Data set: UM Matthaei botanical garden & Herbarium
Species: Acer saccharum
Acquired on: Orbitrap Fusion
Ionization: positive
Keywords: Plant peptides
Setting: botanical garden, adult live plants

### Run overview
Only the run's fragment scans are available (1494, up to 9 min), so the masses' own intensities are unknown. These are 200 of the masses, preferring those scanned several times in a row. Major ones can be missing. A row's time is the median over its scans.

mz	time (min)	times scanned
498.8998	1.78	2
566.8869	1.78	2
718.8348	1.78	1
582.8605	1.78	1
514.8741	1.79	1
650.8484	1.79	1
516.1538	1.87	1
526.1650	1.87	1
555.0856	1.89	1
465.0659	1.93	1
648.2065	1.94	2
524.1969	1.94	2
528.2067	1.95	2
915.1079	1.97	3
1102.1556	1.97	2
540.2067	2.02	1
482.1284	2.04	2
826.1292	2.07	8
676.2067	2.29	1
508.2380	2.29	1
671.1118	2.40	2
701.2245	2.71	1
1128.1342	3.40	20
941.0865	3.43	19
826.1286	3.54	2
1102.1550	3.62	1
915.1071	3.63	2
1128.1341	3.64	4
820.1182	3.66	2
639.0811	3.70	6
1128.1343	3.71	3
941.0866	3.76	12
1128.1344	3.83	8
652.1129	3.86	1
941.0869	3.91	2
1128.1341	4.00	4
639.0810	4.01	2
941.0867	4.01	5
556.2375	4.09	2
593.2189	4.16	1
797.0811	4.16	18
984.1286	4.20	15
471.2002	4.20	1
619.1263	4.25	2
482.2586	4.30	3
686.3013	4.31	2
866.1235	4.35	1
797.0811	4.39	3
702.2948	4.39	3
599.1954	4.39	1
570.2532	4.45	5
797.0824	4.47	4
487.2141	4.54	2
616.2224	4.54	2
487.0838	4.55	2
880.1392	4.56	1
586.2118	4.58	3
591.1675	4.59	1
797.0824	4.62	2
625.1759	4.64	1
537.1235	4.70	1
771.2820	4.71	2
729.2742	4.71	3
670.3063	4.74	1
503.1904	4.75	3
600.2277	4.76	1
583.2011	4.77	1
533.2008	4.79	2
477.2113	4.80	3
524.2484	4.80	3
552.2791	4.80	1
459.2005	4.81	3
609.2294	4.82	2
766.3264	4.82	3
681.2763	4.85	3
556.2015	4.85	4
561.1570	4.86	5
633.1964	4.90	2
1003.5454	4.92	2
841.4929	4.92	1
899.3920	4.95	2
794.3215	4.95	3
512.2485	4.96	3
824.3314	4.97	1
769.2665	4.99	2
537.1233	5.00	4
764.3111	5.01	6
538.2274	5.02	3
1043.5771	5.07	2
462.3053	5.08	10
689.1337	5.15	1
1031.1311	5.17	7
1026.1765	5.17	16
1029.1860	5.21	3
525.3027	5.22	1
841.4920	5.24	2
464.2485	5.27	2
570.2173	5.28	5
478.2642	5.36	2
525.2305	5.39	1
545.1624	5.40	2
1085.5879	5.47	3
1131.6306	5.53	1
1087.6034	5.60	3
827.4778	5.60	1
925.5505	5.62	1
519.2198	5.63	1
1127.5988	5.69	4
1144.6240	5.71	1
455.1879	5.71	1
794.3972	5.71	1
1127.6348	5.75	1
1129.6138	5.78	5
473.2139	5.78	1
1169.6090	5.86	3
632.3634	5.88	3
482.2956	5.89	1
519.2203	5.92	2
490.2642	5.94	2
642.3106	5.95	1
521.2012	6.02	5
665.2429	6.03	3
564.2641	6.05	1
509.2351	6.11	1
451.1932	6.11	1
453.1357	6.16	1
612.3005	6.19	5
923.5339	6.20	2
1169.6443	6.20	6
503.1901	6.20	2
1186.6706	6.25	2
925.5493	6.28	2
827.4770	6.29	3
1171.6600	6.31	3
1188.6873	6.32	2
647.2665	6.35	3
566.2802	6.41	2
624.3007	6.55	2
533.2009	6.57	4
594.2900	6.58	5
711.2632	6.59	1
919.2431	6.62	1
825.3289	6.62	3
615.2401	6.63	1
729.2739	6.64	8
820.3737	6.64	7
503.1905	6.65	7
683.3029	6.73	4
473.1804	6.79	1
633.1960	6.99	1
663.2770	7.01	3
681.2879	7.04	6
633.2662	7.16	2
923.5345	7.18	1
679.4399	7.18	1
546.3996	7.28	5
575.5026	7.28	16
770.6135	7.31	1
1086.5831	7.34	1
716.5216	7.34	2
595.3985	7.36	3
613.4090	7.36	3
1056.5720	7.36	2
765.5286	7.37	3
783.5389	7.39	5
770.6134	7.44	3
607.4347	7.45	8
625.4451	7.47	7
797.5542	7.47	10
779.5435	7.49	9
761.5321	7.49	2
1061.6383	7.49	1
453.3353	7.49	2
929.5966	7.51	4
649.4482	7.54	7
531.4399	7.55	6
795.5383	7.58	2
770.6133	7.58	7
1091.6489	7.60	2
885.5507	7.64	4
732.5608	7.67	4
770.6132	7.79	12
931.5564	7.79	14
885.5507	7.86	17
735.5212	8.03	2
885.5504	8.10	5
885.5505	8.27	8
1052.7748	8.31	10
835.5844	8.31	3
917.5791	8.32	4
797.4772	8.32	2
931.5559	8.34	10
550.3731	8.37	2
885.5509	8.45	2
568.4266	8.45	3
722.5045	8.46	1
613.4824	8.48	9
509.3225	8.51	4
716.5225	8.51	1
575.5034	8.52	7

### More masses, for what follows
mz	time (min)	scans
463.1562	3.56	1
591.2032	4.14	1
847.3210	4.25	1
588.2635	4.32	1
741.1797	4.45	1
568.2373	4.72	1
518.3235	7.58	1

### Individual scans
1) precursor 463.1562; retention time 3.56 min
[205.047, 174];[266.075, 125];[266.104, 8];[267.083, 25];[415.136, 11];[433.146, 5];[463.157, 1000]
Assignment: [M+Na]+ of C21H28O10; best candidate, uncertain: COc1cc(C(O)C(CO)Oc2c(OC)cc(C(O)C(O)CO)cc2OC)ccc1O. (p = 0.61).
Possible structures for C21H28O10 [M+Na]+ (probability):
- COc1cc(C(O)C(CO)Oc2c(OC)cc(C(O)C(O)CO)cc2OC)ccc1O (0.61)
- none of these (0.39)
Assigned peaks:
- 205.047 = C9H10NaO4+
- 266.075 = C11H15NaO6+•
- 267.083 = C11H16NaO6+ (C10H12O4 lost)
- 415.136 = C20H24NaO8+ (CH4O2 lost)
- 463.157 = C21H28NaO10+ precursor

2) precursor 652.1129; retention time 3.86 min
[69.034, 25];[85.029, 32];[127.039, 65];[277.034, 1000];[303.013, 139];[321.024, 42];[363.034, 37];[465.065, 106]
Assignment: Putatively Corilagin (C27H22O18, [M+NH4]+): O=C(OC1OC2COC(=O)c3cc(O)c(O)c(O)c3-c3c(cc(O)c(O)c3O)C(=O)OC(C2O)C1O)c1cc(O)c(O)c(O)c1 Regioisomers cannot be ruled out by MS2. Compound class: Phenylpropanoids and polyketides > Tannins.
Assigned peaks:
- 85.029 = C4H5O2+
- 127.039 = C6H7O3+
- 277.034 = C13H9O7+
- 321.024 = C14H9O9+
- 363.034 = C16H11O10+
- 465.065 = C20H17O13+ (C7H9NO5 lost)

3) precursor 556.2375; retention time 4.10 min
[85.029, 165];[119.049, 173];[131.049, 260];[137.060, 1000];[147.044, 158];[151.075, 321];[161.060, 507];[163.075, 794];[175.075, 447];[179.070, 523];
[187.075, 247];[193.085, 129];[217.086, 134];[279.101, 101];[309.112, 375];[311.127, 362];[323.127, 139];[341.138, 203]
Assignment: [M+NH4]+ of C26H34O12; a weak lead is COc1cc(C(OC2OC(CO)C(O)C(O)C2O)C(CO)Oc2ccc(C=CCO)cc2OC)ccc1O or something close to it. (p = 0.53).
Assigned peaks:
- 85.029 = C4H5O2+
- 119.049 = C8H7O+
- 131.049 = C9H7O+
- 137.060 = C8H9O2+
- 147.044 = C9H7O2+
- 151.075 = C9H11O2+
- 161.060 = C10H9O2+
- 163.075 = C10H11O2+
- 175.075 = C11H11O2+
- 179.070 = C10H11O3+
- 187.075 = C12H11O2+
- 193.085 = C11H13O3+
- 217.086 = C13H13O3+
- 279.101 = C18H15O3+

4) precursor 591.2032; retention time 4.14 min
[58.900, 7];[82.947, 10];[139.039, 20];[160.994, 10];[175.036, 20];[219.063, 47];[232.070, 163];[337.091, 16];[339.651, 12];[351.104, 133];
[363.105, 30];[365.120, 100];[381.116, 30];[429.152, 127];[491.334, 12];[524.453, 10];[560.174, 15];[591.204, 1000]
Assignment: [M+Na]+ of C27H36O13; a weak lead is Citrusin B, COc1cc(C(O)C(CO)Oc2c(OC)cc(C=CCO)cc2OC)ccc1OC1OC(CO)C(O)C(O)C1O or something close to it. (p = 0.60). Likely class: Lignan glycosides.
Assigned peaks:
- 139.039 = C7H7O3+
- 175.036 = C8H8NaO3+
- 219.063 = C10H12NaO4+
- 232.070 = C11H13NaO4+•
- 337.091 = C16H17O8+
- 351.104 = C15H20NaO8+
- 363.105 = C16H20NaO8+
- 365.120 = C16H22NaO8+
- 429.152 = C21H26NaO8+ (C6H10O5 lost)
- 591.204 = C27H36NaO13+ precursor

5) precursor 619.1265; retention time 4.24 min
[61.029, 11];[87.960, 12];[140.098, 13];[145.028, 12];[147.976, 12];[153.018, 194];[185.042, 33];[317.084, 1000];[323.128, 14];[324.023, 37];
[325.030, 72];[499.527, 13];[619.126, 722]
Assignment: [M+Na]+ of C26H28O16; a weak lead is Quercetin 3-sambubioside, O=c1c(OC2OC(CO)C(O)C(O)C2OC2OCC(O)C(O)C2O)c(-c2ccc(O)c(O)c2)oc2cc(O)cc(O)c12 or something close to it. (p = 0.52). Likely class: Flavonoids.
Possible structures for C26H28O16 [M+Na]+ (probability):
- Quercetin 3-sambubioside, O=c1c(OC2OC(CO)C(O)C(O)C2OC2OCC(O)C(O)C2O)c(-c2ccc(O)c(O)c2)oc2cc(O)cc(O)c12 (0.29)
- Quercetin-3-O-vicianoside, O=c1c(OC2OC(COC3OCC(O)C(O)C3O)C(O)C(O)C2O)c(-c2ccc(O)c(O)c2)oc2cc(O)cc(O)c12 (0.05)
- none of these (0.66)
Assigned peaks:
- 153.018 = C7H5O4+
- 317.084 = C11H18NaO9+
- 325.030 = C15H10NaO7+
- 619.126 = C26H28NaO16+ precursor

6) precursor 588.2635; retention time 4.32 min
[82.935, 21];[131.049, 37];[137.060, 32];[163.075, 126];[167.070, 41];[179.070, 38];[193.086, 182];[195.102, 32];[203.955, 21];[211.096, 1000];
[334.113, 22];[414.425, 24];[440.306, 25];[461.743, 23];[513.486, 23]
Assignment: [M+NH4]+ of C27H38O13; a weak lead is COc1cc(C(O)C(CO)Oc2c(OC)cc(CCCO)cc2OC)ccc1OC1OC(CO)C(O)C(O)C1O or something close to it. (p = 0.51). Likely class: Lignan glycosides.
Assigned peaks:
- 163.075 = C10H11O2+
- 167.070 = C9H11O3+
- 193.086 = C11H13O3+
- 211.096 = C11H15O4+

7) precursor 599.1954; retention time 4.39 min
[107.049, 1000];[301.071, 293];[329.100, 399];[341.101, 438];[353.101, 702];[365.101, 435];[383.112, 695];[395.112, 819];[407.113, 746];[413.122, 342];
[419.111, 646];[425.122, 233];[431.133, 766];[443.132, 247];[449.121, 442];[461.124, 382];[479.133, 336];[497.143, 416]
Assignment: [M+H]+ of C27H34O15; best candidate, uncertain: Phloretin + C-Hex, C-Hex, O=C(CCc1ccc(O)cc1)c1c(O)c(C2OC(CO)C(O)C(O)C2O)c(O)c(C2OC(CO)C(O)C(O)C2O)c1O. (p = 0.52). Likely class: Linear 1,3-diarylpropanoids.
Possible structures for C27H34O15 [M+H]+ (probability):
- Phloretin + C-Hex, C-Hex, O=C(CCc1ccc(O)cc1)c1c(O)c(C2OC(CO)C(O)C(O)C2O)c(O)c(C2OC(CO)C(O)C(O)C2O)c1O (0.52)
- O=C(CCc1cc(C2OC(CO)C(O)C(O)C2O)c(O)c(C2OC(CO)C(O)C(O)C2O)c1)c1c(O)cc(O)cc1O (0.03)
- none of these (0.45)
Assigned peaks:
- 107.049 = C7H7O+
- 301.071 = C16H13O6+
- 329.100 = C18H17O6+
- 341.101 = C19H17O6+
- 419.111 = C24H19O7+
- 431.133 = C22H23O9+ (C5H12O6 lost)
- 449.121 = C25H21O8+
- 479.133 = C26H23O9+
- 497.143 = C26H25O10+

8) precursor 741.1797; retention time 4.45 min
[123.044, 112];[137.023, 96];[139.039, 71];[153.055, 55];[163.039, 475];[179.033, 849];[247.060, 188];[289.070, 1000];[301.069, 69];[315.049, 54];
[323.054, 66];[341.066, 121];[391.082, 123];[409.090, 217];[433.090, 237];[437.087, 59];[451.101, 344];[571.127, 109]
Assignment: Likely cinchonain IIa, O=C1CC(c2ccc(O)c(O)c2)c2c(cc(O)c3c2OC(c2ccc(O)c(O)c2)C(O)C3c2c(O)cc(O)c3c2OC(c2ccc(O)c(O)c2)C(O)C3)O1 (C39H32O15, [M+H]+). (p = 0.74). Likely class: Flavonoids.
Possible structures for C39H32O15 [M+H]+ (probability):
- cinchonain IIa, O=C1CC(c2ccc(O)c(O)c2)c2c(cc(O)c3c2OC(c2ccc(O)c(O)c2)C(O)C3c2c(O)cc(O)c3c2OC(c2ccc(O)c(O)c2)C(O)C3)O1 (0.74)
- none of these (0.26)
Assigned peaks:
- 123.044 = C7H7O2+
- 137.023 = C7H5O3+
- 139.039 = C7H7O3+
- 153.055 = C8H9O3+
- 163.039 = C9H7O3+
- 179.033 = C9H7O4+
- 247.060 = C13H11O5+
- 289.070 = C15H13O6+ (*c1c(O)cc(O)c2c1OC(c1ccc(O)c(O)c1)C(O)C2)
- 301.069 = C16H13O6+
- 315.049 = C16H11O7+
- 323.054 = C18H11O6+
- 341.066 = C18H13O7+
- 391.082 = C22H15O7+
- 409.090 = C22H17O8+
- 433.090 = C24H17O8+
- 437.087 = C23H17O9+
- 451.101 = C24H19O9+

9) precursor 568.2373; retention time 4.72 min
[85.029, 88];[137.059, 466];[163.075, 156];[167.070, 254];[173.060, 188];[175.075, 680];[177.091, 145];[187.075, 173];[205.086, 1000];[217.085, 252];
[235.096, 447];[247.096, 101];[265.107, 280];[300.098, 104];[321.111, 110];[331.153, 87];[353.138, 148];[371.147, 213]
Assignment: [M+NH4]+ of C27H34O12; a weak lead is Isoeucommin A, COc1cc(C2OCC3C(c4cc(OC)c(O)c(OC)c4)OCC23)ccc1OC1OC(CO)C(O)C(O)C1O or something close to it. (p = 0.52). Likely class: Lignan glycosides.
Possible structures for C27H34O12 [M+NH4]+ (probability):
- Isoeucommin A, COc1cc(C2OCC3C(c4cc(OC)c(O)c(OC)c4)OCC23)ccc1OC1OC(CO)C(O)C(O)C1O (0.26)
- Eucommin A, COc1cc(C2OCC3C(c4cc(OC)c(OC5OC(CO)C(O)C(O)C5O)c(OC)c4)OCC23)ccc1O (0.11)
- none of these (0.63)
Assigned peaks:
- 85.029 = C4H5O2+
- 137.059 = C8H9O2+
- 163.075 = C10H11O2+
- 167.070 = C9H11O3+
- 173.060 = C11H9O2+
- 175.075 = C11H11O2+
- 177.091 = C11H13O2+
- 187.075 = C12H11O2+
- 205.086 = C12H13O3+
- 217.085 = C13H13O3+
- 235.096 = C13H15O4+
- 247.096 = C14H15O4+
- 265.107 = C14H17O5+
- 300.098 = C17H16O5+•
- 331.153 = C19H23O5+
- 371.147 = C21H23O6+ (C6H15NO6 lost)

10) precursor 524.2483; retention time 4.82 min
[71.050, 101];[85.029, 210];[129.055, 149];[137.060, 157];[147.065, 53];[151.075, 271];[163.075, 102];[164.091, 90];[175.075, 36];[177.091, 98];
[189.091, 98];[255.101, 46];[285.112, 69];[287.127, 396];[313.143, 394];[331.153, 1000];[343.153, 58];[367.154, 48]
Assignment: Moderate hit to Icariside E4, COc1cc(C2Oc3c(OC)cc(CCCO)cc3C2CO)ccc1OC1OC(C)C(O)C(O)C1O; C26H34O10 as [M+NH4]+. The formula is firmer than the structure. Compound class: Phenylpropanoids and polyketides > 2-arylbenzofuran flavonoids.
Assigned peaks:
- 71.050 = C4H7O+
- 85.029 = C4H5O2+
- 129.055 = C6H9O3+
- 137.060 = C8H9O2+
- 147.065 = C6H11O4+
- 151.075 = C9H11O2+
- 163.075 = C10H11O2+
- 164.091 = C6H14NO4+
- 175.075 = C11H11O2+
- 177.091 = C11H13O2+
- 287.127 = C17H19O4+
- 313.143 = C19H21O4+
- 331.153 = C19H23O5+ (C7H15NO5 lost)
- 343.153 = C20H23O5+ (C6H15NO5 lost)

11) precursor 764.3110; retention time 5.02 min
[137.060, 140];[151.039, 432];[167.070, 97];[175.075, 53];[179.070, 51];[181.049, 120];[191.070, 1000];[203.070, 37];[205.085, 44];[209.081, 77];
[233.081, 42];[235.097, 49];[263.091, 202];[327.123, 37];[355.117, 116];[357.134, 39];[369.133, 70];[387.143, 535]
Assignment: [M+NH4]+ of C37H46O16; a weak lead is COc1cc(C2OC(c3cc(OC)c(OC(CO)C(O)c4ccc(OC5OC(CO)C(O)C(O)C5O)c(OC)c4)c(OC)c3)C3COCC23)ccc1O or something close to it. (p = 0.52). Likely class: Lignan glycosides.
Assigned peaks:
- 137.060 = C8H9O2+
- 151.039 = C8H7O3+
- 167.070 = C9H11O3+
- 175.075 = C11H11O2+
- 179.070 = C10H11O3+
- 181.049 = C9H9O4+
- 191.070 = C11H11O3+
- 205.085 = C12H13O3+
- 209.081 = C11H13O4+
- 233.081 = C13H13O4+
- 235.097 = C13H15O4+
- 263.091 = C14H15O5+
- 355.117 = C20H19O6+
- 369.133 = C21H21O6+
- 387.143 = C21H23O7+

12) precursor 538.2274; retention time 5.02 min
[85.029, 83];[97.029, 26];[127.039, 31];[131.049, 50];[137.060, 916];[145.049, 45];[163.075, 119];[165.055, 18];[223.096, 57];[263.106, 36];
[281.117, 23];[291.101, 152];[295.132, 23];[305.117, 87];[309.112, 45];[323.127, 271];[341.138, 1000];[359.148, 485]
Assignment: [M+NH4]+ of C26H32O11; a weak lead is Matairesinoside, COc1cc(CC2COC(=O)C2Cc2ccc(OC3OC(CO)C(O)C(O)C3O)c(OC)c2)ccc1O or something close to it. (p = 0.53). Likely class: Lignan glycosides.
Assigned peaks:
- 85.029 = C4H5O2+
- 131.049 = C9H7O+
- 137.060 = C8H9O2+
- 145.049 = C6H9O4+
- 163.075 = C10H11O2+
- 223.096 = C12H15O4+
- 291.101 = C19H15O3+
- 341.138 = C20H21O5+ (C6H15NO6 lost)
- 359.148 = C20H23O6+ (C6H13NO5 lost)

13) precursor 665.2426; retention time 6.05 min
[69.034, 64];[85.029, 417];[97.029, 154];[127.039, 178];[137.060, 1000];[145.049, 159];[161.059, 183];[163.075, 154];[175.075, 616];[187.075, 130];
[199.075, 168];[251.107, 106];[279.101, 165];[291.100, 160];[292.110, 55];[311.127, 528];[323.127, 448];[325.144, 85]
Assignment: [M+H-H2O]+ of C32H42O16; a weak lead is COc1cc(C2Oc3c(OC)cc(C=CCOC4OC(CO)C(O)C(O)C4O)cc3C2CO)ccc1OC1OC(CO)C(O)C(O)C1O or something close to it. (p = 0.52). Likely class: 2-arylbenzofuran flavonoids.
Assigned peaks:
- 69.034 = C4H5O+
- 85.029 = C4H5O2+
- 97.029 = C5H5O2+
- 127.039 = C6H7O3+
- 137.060 = C8H9O2+
- 145.049 = C6H9O4+
- 161.059 = C10H9O2+
- 163.075 = C10H11O2+
- 175.075 = C11H11O2+
- 187.075 = C12H11O2+
- 199.075 = C13H11O2+
- 251.107 = C17H15O2+
- 279.101 = C18H15O3+
- 291.100 = C19H15O3+
- 311.127 = C19H19O4+
- 323.127 = C20H19O4+
- 325.144 = C20H21O4+

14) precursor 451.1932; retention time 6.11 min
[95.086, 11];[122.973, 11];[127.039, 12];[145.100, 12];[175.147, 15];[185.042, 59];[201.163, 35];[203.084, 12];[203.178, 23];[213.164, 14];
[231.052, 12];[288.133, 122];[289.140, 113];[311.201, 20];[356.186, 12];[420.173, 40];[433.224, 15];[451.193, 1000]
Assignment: [M+Na]+ of C21H32O9; a weak lead is CCCCOCC=Cc1cc(OC)c(OC2OC(CO)C(O)C(O)C2O)c(OC)c1 or something close to it. (p = 0.59). Likely class: Organooxygen compounds.
Assigned peaks:
- 95.086 = C7H11+
- 127.039 = C6H7O3+
- 145.100 = C11H13+
- 175.147 = C13H19+
- 185.042 = C6H10NaO5+
- 201.163 = C15H21+
- 203.084 = C16H11+
- 213.164 = C16H21+
- 288.133 = C15H21NaO4+•
- 289.140 = C15H22NaO4+ (C6H10O5 lost)
- 420.173 = C20H29NaO8+•
- 451.193 = C21H32NaO9+ precursor

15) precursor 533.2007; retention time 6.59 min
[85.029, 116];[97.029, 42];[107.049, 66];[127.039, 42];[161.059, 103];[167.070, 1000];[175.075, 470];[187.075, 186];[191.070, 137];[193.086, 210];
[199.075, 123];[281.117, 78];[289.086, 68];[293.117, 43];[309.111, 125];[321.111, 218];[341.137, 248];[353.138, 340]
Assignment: [M+H-H2O]+ of C27H34O12; a weak lead is COc1cc(C2Oc3c(OC)cc(C=CCO)cc3C2COC2OC(CO)C(O)C(O)C2O)cc(OC)c1O or something close to it. (p = 0.52). Likely class: 2-arylbenzofuran flavonoids.
Assigned peaks:
- 85.029 = C4H5O2+
- 97.029 = C5H5O2+
- 107.049 = C7H7O+
- 127.039 = C6H7O3+
- 161.059 = C10H9O2+
- 167.070 = C9H11O3+
- 175.075 = C11H11O2+
- 187.075 = C12H11O2+
- 191.070 = C11H11O3+
- 193.086 = C11H13O3+
- 199.075 = C13H11O2+
- 281.117 = C18H17O3+
- 289.086 = C19H13O3+
- 293.117 = C19H17O3+
- 309.111 = C19H17O4+
- 321.111 = C20H17O4+
- 341.137 = C20H21O5+ (C7H12O6 lost)
- 353.138 = C21H21O5+ (C6H12O6 lost)

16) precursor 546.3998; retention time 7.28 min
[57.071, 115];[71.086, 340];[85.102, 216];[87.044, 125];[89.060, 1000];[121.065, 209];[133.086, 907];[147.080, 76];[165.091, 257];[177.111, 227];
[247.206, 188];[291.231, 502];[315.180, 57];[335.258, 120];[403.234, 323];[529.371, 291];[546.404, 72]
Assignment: [M+NH4]+ of C29H52O8; a weak lead is CCCCCCCCCc1ccc(OCCOCCOCCOCCOCCOCCOCCO)cc1 or something close to it. (p = 0.52). Likely class: Benzene and substituted derivatives.
Possible structures for C29H52O8 [M+NH4]+ (probability):
- CCCCCCCCCc1ccc(OCCOCCOCCOCCOCCOCCOCCO)cc1 (0.22)
- CCCCCCC(C)(C)c1ccc(OCCOCCOCCOCCOCCOCCOCCO)cc1 (0.18)
- none of these (0.60)
Assigned peaks:
- 57.071 = C4H9+
- 71.086 = C5H11+
- 85.102 = C6H13+
- 87.044 = C4H7O2+
- 121.065 = C8H9O+
- 147.080 = C10H11O+
- 165.091 = C10H13O2+
- 247.206 = C17H27O+
- 291.231 = C19H31O2+
- 315.180 = C16H27O6+
- 403.234 = C20H35O8+ (C9H21N lost)
- 529.371 = C29H53O8+ (NH3 lost)
- 546.404 = C29H56NO8+ precursor

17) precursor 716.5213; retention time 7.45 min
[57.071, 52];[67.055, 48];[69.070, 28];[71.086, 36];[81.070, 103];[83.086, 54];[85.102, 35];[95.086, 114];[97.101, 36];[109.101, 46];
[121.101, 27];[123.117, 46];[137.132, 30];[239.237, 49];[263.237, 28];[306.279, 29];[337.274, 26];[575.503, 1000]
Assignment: phosphatidylethanolamine; PE 34:2; C39H74NO8P; [M+H]+.
Assigned peaks:
- 57.071 = C4H9+
- 67.055 = C5H7+
- 81.070 = C6H9+
- 83.086 = C6H11+
- 95.086 = C7H11+
- 109.101 = C8H13+
- 123.117 = C9H15+
- 239.237 = C16H31O+
- 575.503 = C37H67O4+ (C2H8NO4P lost)

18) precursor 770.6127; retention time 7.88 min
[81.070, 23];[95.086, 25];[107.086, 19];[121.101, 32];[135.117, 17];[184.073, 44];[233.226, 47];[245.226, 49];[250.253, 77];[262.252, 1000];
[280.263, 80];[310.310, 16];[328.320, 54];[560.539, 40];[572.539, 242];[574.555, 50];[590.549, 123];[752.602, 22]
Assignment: Lipid HexCer 38:2;O3 (C44H83NO9, [M+H]+); chains and positions are not fixed. (p = 0.94).
Assigned peaks:
- 233.226 = C17H29+
- 245.226 = C18H29+
- 250.253 = C17H32N+
- 262.252 = C18H32N+
- 280.263 = C18H34NO+
- 328.320 = C20H42NO2+
- 572.539 = C38H70NO2+ (C6H14O7 lost)
- 574.555 = C38H72NO2+ (C6H12O7 lost)
- 590.549 = C38H72NO3+ (C6H12O6 lost)

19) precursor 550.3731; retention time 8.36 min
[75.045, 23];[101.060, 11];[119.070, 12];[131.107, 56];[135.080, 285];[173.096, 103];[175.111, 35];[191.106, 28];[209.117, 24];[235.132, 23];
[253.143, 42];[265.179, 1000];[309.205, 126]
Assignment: [M+NH4]+ of C31H48O7; best candidate, uncertain: CCCCOCCOCC(O)COc1ccc(C(C)(C)c2ccc(OCC(O)COCCCC)cc2)cc1. (p = 0.65). Likely class: Benzene and substituted derivatives.
Possible structures for C31H48O7 [M+NH4]+ (probability):
- CCCCOCCOCC(O)COc1ccc(C(C)(C)c2ccc(OCC(O)COCCCC)cc2)cc1 (0.65)
- CC(C)COCCOCC(O)COc1ccc(C(C)(C)c2ccc(OCC(O)COCC(C)C)cc2)cc1 (in silico) (0.03)
- none of these (0.32)
Assigned peaks:
- 131.107 = C7H15O2+
- 135.080 = C9H11O+
- 173.096 = C12H13O+
- 253.143 = C14H21O4+
- 265.179 = C16H25O3+
- 309.205 = C18H29O4+

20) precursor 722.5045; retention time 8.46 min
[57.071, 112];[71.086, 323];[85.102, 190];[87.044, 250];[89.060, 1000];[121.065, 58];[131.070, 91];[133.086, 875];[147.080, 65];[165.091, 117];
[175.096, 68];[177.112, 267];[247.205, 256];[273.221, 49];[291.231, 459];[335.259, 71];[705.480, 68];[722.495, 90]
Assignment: [M+NH4]+ of C37H68O12; a weak lead is CCCCCCCCCc1ccc(OCCOCCOCCOCCOCCOCCOCCOCCOCCOCCOCCO)cc1 or something close to it. (p = 0.52). Likely class: Phenol ethers.
Possible structures for C37H68O12 [M+NH4]+ (probability):
- CCCCCCCCCc1ccc(OCCOCCOCCOCCOCCOCCOCCOCCOCCOCCOCCO)cc1 (0.37)
- CCCCCCC(C)(C)c1ccc(OCCOCCOCCOCCOCCOCCOCCOCCOCCOCCOCCO)cc1 (0.11)
- CCC(C)CCC(CC)c1ccc(OCCOCCOCCOCCOCCOCCOCCOCCOCCOCCOCCO)cc1 (0.06)
- none of these (0.46)
Assigned peaks:
- 57.071 = C4H9+
- 71.086 = C5H11+
- 85.102 = C6H13+
- 87.044 = C4H7O2+
- 89.060 = C4H9O2+
- 121.065 = C8H9O+
- 131.070 = C6H11O3+
- 133.086 = C6H13O3+
- 147.080 = C10H11O+
- 165.091 = C10H13O2+
- 175.096 = C8H15O4+
- 177.112 = C8H17O4+
- 247.205 = C17H27O+
- 273.221 = C19H29O+
- 291.231 = C19H31O2+
- 335.259 = C21H35O3+
- 705.480 = C37H69O12+ (NH3 lost)

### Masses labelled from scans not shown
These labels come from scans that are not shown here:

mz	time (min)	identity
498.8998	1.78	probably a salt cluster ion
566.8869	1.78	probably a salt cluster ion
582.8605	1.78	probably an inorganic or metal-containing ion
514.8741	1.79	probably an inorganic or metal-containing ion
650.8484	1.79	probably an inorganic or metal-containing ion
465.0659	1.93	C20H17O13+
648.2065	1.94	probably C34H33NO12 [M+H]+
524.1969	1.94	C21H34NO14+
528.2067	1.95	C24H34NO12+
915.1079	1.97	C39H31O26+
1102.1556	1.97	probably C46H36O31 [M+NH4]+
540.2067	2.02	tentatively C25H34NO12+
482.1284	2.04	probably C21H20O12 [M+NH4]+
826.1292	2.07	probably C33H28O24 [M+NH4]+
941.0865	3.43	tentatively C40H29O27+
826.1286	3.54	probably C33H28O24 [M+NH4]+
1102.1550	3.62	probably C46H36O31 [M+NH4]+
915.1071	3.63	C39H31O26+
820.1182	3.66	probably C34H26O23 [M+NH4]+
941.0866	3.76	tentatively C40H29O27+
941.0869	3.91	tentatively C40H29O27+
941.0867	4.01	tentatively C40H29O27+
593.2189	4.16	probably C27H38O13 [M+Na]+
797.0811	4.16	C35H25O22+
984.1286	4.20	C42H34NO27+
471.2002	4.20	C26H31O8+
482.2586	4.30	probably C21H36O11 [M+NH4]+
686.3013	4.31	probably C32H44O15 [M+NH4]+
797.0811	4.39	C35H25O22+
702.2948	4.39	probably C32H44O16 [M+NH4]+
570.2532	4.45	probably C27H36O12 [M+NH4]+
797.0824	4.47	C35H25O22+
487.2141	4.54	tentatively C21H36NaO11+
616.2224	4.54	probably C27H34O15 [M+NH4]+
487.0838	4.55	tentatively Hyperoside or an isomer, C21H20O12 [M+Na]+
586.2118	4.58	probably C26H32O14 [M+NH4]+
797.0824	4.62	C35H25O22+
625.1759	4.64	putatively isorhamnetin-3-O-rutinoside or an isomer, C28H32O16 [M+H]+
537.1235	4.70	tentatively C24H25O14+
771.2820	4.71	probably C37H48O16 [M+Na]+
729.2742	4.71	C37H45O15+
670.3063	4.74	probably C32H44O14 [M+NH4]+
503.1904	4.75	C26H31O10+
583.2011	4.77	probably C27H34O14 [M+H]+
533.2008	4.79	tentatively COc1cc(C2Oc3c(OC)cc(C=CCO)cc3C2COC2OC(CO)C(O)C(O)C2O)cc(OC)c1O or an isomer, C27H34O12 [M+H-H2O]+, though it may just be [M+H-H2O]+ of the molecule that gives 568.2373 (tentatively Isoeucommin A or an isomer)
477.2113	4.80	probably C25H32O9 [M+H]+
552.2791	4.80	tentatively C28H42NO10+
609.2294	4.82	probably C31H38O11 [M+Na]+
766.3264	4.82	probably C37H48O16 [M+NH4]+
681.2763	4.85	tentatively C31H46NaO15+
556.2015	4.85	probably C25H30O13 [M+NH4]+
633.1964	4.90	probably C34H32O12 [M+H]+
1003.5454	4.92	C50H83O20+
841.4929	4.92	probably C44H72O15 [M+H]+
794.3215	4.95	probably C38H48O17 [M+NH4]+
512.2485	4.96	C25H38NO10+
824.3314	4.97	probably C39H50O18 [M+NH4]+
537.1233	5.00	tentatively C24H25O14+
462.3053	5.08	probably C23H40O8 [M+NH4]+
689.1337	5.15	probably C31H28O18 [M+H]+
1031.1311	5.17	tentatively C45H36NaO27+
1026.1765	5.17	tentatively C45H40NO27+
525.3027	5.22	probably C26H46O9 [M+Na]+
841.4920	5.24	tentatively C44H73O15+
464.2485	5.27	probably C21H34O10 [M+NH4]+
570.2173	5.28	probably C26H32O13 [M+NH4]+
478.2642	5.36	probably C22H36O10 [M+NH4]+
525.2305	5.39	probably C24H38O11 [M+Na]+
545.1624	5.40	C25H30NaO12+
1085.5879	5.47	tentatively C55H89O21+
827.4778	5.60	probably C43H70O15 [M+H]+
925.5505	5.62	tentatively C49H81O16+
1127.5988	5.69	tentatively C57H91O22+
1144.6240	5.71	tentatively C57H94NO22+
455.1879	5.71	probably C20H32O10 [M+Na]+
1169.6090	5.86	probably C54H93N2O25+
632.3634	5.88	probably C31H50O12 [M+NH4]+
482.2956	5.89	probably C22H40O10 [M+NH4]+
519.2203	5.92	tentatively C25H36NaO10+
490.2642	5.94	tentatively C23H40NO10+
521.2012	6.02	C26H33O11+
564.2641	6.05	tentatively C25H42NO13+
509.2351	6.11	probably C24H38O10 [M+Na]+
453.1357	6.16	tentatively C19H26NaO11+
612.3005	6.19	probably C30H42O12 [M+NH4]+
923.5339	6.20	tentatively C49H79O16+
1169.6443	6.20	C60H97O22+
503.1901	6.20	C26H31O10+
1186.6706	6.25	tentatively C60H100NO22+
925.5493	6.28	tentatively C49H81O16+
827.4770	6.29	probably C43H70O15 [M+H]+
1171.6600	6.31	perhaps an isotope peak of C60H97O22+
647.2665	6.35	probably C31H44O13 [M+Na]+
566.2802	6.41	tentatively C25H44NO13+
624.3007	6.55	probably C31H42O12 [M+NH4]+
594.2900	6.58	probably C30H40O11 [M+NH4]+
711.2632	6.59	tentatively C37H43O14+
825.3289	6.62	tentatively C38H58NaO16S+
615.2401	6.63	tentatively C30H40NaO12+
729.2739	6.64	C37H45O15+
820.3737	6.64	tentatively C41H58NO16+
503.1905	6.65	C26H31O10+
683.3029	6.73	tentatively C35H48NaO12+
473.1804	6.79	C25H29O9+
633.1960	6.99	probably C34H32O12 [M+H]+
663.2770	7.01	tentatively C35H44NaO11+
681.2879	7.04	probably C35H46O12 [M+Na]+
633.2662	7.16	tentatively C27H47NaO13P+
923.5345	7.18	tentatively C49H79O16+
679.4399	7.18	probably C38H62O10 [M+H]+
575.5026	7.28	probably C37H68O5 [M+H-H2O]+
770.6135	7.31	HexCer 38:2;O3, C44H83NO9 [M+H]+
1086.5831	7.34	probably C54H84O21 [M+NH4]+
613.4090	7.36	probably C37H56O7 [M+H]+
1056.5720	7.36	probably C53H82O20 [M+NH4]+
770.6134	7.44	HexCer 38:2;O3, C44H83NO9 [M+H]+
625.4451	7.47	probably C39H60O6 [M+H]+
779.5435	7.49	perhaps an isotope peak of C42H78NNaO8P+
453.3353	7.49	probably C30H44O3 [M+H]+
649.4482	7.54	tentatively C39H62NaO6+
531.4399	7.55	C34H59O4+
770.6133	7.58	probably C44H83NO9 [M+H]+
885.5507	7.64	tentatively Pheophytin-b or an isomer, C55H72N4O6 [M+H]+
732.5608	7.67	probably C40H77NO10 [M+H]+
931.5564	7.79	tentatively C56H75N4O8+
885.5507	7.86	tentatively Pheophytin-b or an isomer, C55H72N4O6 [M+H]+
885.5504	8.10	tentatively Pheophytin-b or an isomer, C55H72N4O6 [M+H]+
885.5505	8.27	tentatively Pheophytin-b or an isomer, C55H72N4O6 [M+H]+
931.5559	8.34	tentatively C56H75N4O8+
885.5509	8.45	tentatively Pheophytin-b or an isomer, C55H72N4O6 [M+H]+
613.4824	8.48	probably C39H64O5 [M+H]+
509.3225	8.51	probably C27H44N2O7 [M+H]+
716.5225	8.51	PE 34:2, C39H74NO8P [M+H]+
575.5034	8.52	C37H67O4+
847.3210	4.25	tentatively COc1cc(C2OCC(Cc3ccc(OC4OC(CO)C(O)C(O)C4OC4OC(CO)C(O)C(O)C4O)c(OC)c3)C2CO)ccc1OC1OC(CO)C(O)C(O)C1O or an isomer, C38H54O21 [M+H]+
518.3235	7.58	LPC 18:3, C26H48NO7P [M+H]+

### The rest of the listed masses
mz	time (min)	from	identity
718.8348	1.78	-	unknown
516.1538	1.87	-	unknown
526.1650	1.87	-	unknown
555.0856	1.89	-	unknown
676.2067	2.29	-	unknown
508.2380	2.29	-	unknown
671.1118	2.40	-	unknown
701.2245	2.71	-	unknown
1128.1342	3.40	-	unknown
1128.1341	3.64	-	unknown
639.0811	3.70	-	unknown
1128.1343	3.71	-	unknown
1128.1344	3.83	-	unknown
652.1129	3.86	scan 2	putatively Corilagin or an isomer, C27H22O18 [M+NH4]+
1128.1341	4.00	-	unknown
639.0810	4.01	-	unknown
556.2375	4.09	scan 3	tentatively COc1cc(C(OC2OC(CO)C(O)C(O)C2O)C(CO)Oc2ccc(C=CCO)cc2OC)ccc1O or an isomer, C26H34O12 [M+NH4]+
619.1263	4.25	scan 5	tentatively Quercetin 3-sambubioside or an isomer, C26H28O16 [M+Na]+
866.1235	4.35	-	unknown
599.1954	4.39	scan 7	tentatively Phloretin + C-Hex, C-Hex, C27H34O15 [M+H]+
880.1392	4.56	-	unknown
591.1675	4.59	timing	probably [M+Na]+ of the molecule that gives 586.2118 (C26H32O14)
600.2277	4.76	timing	probably [M+NH4]+ of the molecule that gives 583.2011 (C27H34O14)
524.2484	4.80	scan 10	tentatively Icariside E4 or an isomer, C26H34O10 [M+NH4]+
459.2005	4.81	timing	probably [M+H-H2O]+ of the molecule that gives 477.2113 (C25H32O9)
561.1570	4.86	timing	probably [M+Na]+ of the molecule that gives 556.2015 (C25H30O13)
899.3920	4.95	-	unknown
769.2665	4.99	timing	probably [M+Na]+ of the molecule that gives 764.3111 (C37H46O16)
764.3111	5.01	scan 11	tentatively COc1cc(C2OC(c3cc(OC)c(OC(CO)C(O)c4ccc(OC5OC(CO)C(O)C(O)C5O)c(OC)c4)c(OC)c3)C3COCC23)ccc1O or an isomer, C37H46O16 [M+NH4]+
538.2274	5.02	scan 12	tentatively Matairesinoside or an isomer, C26H32O11 [M+NH4]+
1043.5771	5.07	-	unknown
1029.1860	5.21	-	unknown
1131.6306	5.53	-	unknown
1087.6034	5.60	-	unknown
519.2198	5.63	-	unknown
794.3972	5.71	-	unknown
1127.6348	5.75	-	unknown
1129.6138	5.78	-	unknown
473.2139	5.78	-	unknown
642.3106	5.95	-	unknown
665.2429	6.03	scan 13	tentatively COc1cc(C2Oc3c(OC)cc(C=CCOC4OC(CO)C(O)C(O)C4O)cc3C2CO)ccc1OC1OC(CO)C(O)C(O)C1O or an isomer, C32H42O16 [M+H-H2O]+
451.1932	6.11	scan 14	tentatively CCCCOCC=Cc1cc(OC)c(OC2OC(CO)C(O)C(O)C2O)c(OC)c1 or an isomer, C21H32O9 [M+Na]+
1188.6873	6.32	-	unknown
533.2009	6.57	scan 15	tentatively COc1cc(C2Oc3c(OC)cc(C=CCO)cc3C2COC2OC(CO)C(O)C(O)C2O)cc(OC)c1O or an isomer, C27H34O12 [M+H-H2O]+
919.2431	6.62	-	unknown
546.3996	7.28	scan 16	tentatively CCCCCCCCCc1ccc(OCCOCCOCCOCCOCCOCCOCCO)cc1 or an isomer, C29H52O8 [M+NH4]+, usually a lab contaminant
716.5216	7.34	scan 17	PE 34:2, C39H74NO8P [M+H]+
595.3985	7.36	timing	probably [M+H-H2O]+ of the molecule that gives 613.4090 (C37H56O7)
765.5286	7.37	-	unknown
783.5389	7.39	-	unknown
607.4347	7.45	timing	probably [M+H-H2O]+ of the molecule that gives 625.4451 (C39H60O6)
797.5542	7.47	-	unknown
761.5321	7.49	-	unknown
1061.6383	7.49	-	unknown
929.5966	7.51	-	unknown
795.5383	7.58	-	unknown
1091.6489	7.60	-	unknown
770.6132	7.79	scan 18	HexCer 38:2;O3, C44H83NO9 [M+H]+
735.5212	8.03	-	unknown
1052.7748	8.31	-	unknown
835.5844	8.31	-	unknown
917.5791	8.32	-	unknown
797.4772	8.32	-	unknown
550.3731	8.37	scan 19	tentatively CCCCOCCOCC(O)COc1ccc(C(C)(C)c2ccc(OCC(O)COCCCC)cc2)cc1, C31H48O7 [M+NH4]+, usually a lab contaminant
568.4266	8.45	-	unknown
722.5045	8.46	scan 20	tentatively CCCCCCCCCc1ccc(OCCOCCOCCOCCOCCOCCOCCOCCOCCOCCOCCO)cc1 or an isomer, C37H68O12 [M+NH4]+, usually a lab contaminant
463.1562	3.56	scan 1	tentatively COc1cc(C(O)C(CO)Oc2c(OC)cc(C(O)C(O)CO)cc2OC)ccc1O, C21H28O10 [M+Na]+
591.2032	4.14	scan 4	tentatively Citrusin B or an isomer, C27H36O13 [M+Na]+
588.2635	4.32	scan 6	tentatively COc1cc(C(O)C(CO)Oc2c(OC)cc(CCCO)cc2OC)ccc1OC1OC(CO)C(O)C(O)C1O or an isomer, C27H38O13 [M+NH4]+
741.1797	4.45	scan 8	likely cinchonain IIa, C39H32O15 [M+H]+
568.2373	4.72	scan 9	tentatively Isoeucommin A or an isomer, C27H34O12 [M+NH4]+

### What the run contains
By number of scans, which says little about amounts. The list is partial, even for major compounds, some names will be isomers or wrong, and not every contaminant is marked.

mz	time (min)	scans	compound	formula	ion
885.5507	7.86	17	tentatively Pheophytin-b or an isomer	C55H72N4O6	[M+H]+
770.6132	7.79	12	HexCer 38:2;O3	C44H83NO9	[M+H]+
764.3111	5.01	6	tentatively COc1cc(C2OC(c3cc(OC)c(OC(CO)C(O)c4ccc(OC5OC(CO)C(O)C(O)C5O)c(OC)c4)c(OC)c3)C3COCC23)ccc1O or an isomer	C37H46O16	[M+NH4]+
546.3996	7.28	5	tentatively CCCCCCCCCc1ccc(OCCOCCOCCOCCOCCOCCOCCO)cc1 or an isomer, usually a lab contaminant	C29H52O8	[M+NH4]+
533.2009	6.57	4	tentatively COc1cc(C2Oc3c(OC)cc(C=CCO)cc3C2COC2OC(CO)C(O)C(O)C2O)cc(OC)c1O or an isomer	C27H34O12	[M+H-H2O]+
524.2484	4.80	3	tentatively Icariside E4 or an isomer	C26H34O10	[M+NH4]+
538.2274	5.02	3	tentatively Matairesinoside or an isomer	C26H32O11	[M+NH4]+
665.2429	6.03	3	tentatively COc1cc(C2Oc3c(OC)cc(C=CCOC4OC(CO)C(O)C(O)C4O)cc3C2CO)ccc1OC1OC(CO)C(O)C(O)C1O or an isomer	C32H42O16	[M+H-H2O]+
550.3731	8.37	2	tentatively CCCCOCCOCC(O)COc1ccc(C(C)(C)c2ccc(OCC(O)COCCCC)cc2)cc1, usually a lab contaminant	C31H48O7	[M+NH4]+
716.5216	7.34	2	PE 34:2	C39H74NO8P	[M+H]+
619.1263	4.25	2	tentatively Quercetin 3-sambubioside or an isomer	C26H28O16	[M+Na]+
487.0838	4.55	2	tentatively Hyperoside or an isomer	C21H20O12	[M+Na]+
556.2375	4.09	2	tentatively COc1cc(C(OC2OC(CO)C(O)C(O)C2O)C(CO)Oc2ccc(C=CCO)cc2OC)ccc1O or an isomer	C26H34O12	[M+NH4]+
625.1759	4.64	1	putatively isorhamnetin-3-O-rutinoside or an isomer	C28H32O16	[M+H]+
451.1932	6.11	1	tentatively CCCCOCC=Cc1cc(OC)c(OC2OC(CO)C(O)C(O)C2O)c(OC)c1 or an isomer	C21H32O9	[M+Na]+
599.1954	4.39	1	tentatively Phloretin + C-Hex, C-Hex	C27H34O15	[M+H]+
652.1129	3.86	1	putatively Corilagin or an isomer	C27H22O18	[M+NH4]+
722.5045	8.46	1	tentatively CCCCCCCCCc1ccc(OCCOCCOCCOCCOCCOCCOCCOCCOCCOCCOCCO)cc1 or an isomer, usually a lab contaminant	C37H68O12	[M+NH4]+
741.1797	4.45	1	likely cinchonain IIa	C39H32O15	[M+H]+
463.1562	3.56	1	tentatively COc1cc(C(O)C(CO)Oc2c(OC)cc(C(O)C(O)CO)cc2OC)ccc1O	C21H28O10	[M+Na]+
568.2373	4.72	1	tentatively Isoeucommin A or an isomer	C27H34O12	[M+NH4]+
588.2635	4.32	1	tentatively COc1cc(C(O)C(CO)Oc2c(OC)cc(CCCO)cc2OC)ccc1OC1OC(CO)C(O)C(O)C1O or an isomer	C27H38O13	[M+NH4]+
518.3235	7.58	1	LPC 18:3	C26H48NO7P	[M+H]+
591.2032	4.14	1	tentatively Citrusin B or an isomer	C27H36O13	[M+Na]+
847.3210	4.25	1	tentatively COc1cc(C2OCC(Cc3ccc(OC4OC(CO)C(O)C(O)C4OC4OC(CO)C(O)C(O)C4O)c(OC)c3)C2CO)ccc1OC1OC(CO)C(O)C(O)C1O or an isomer	C38H54O21	[M+H]+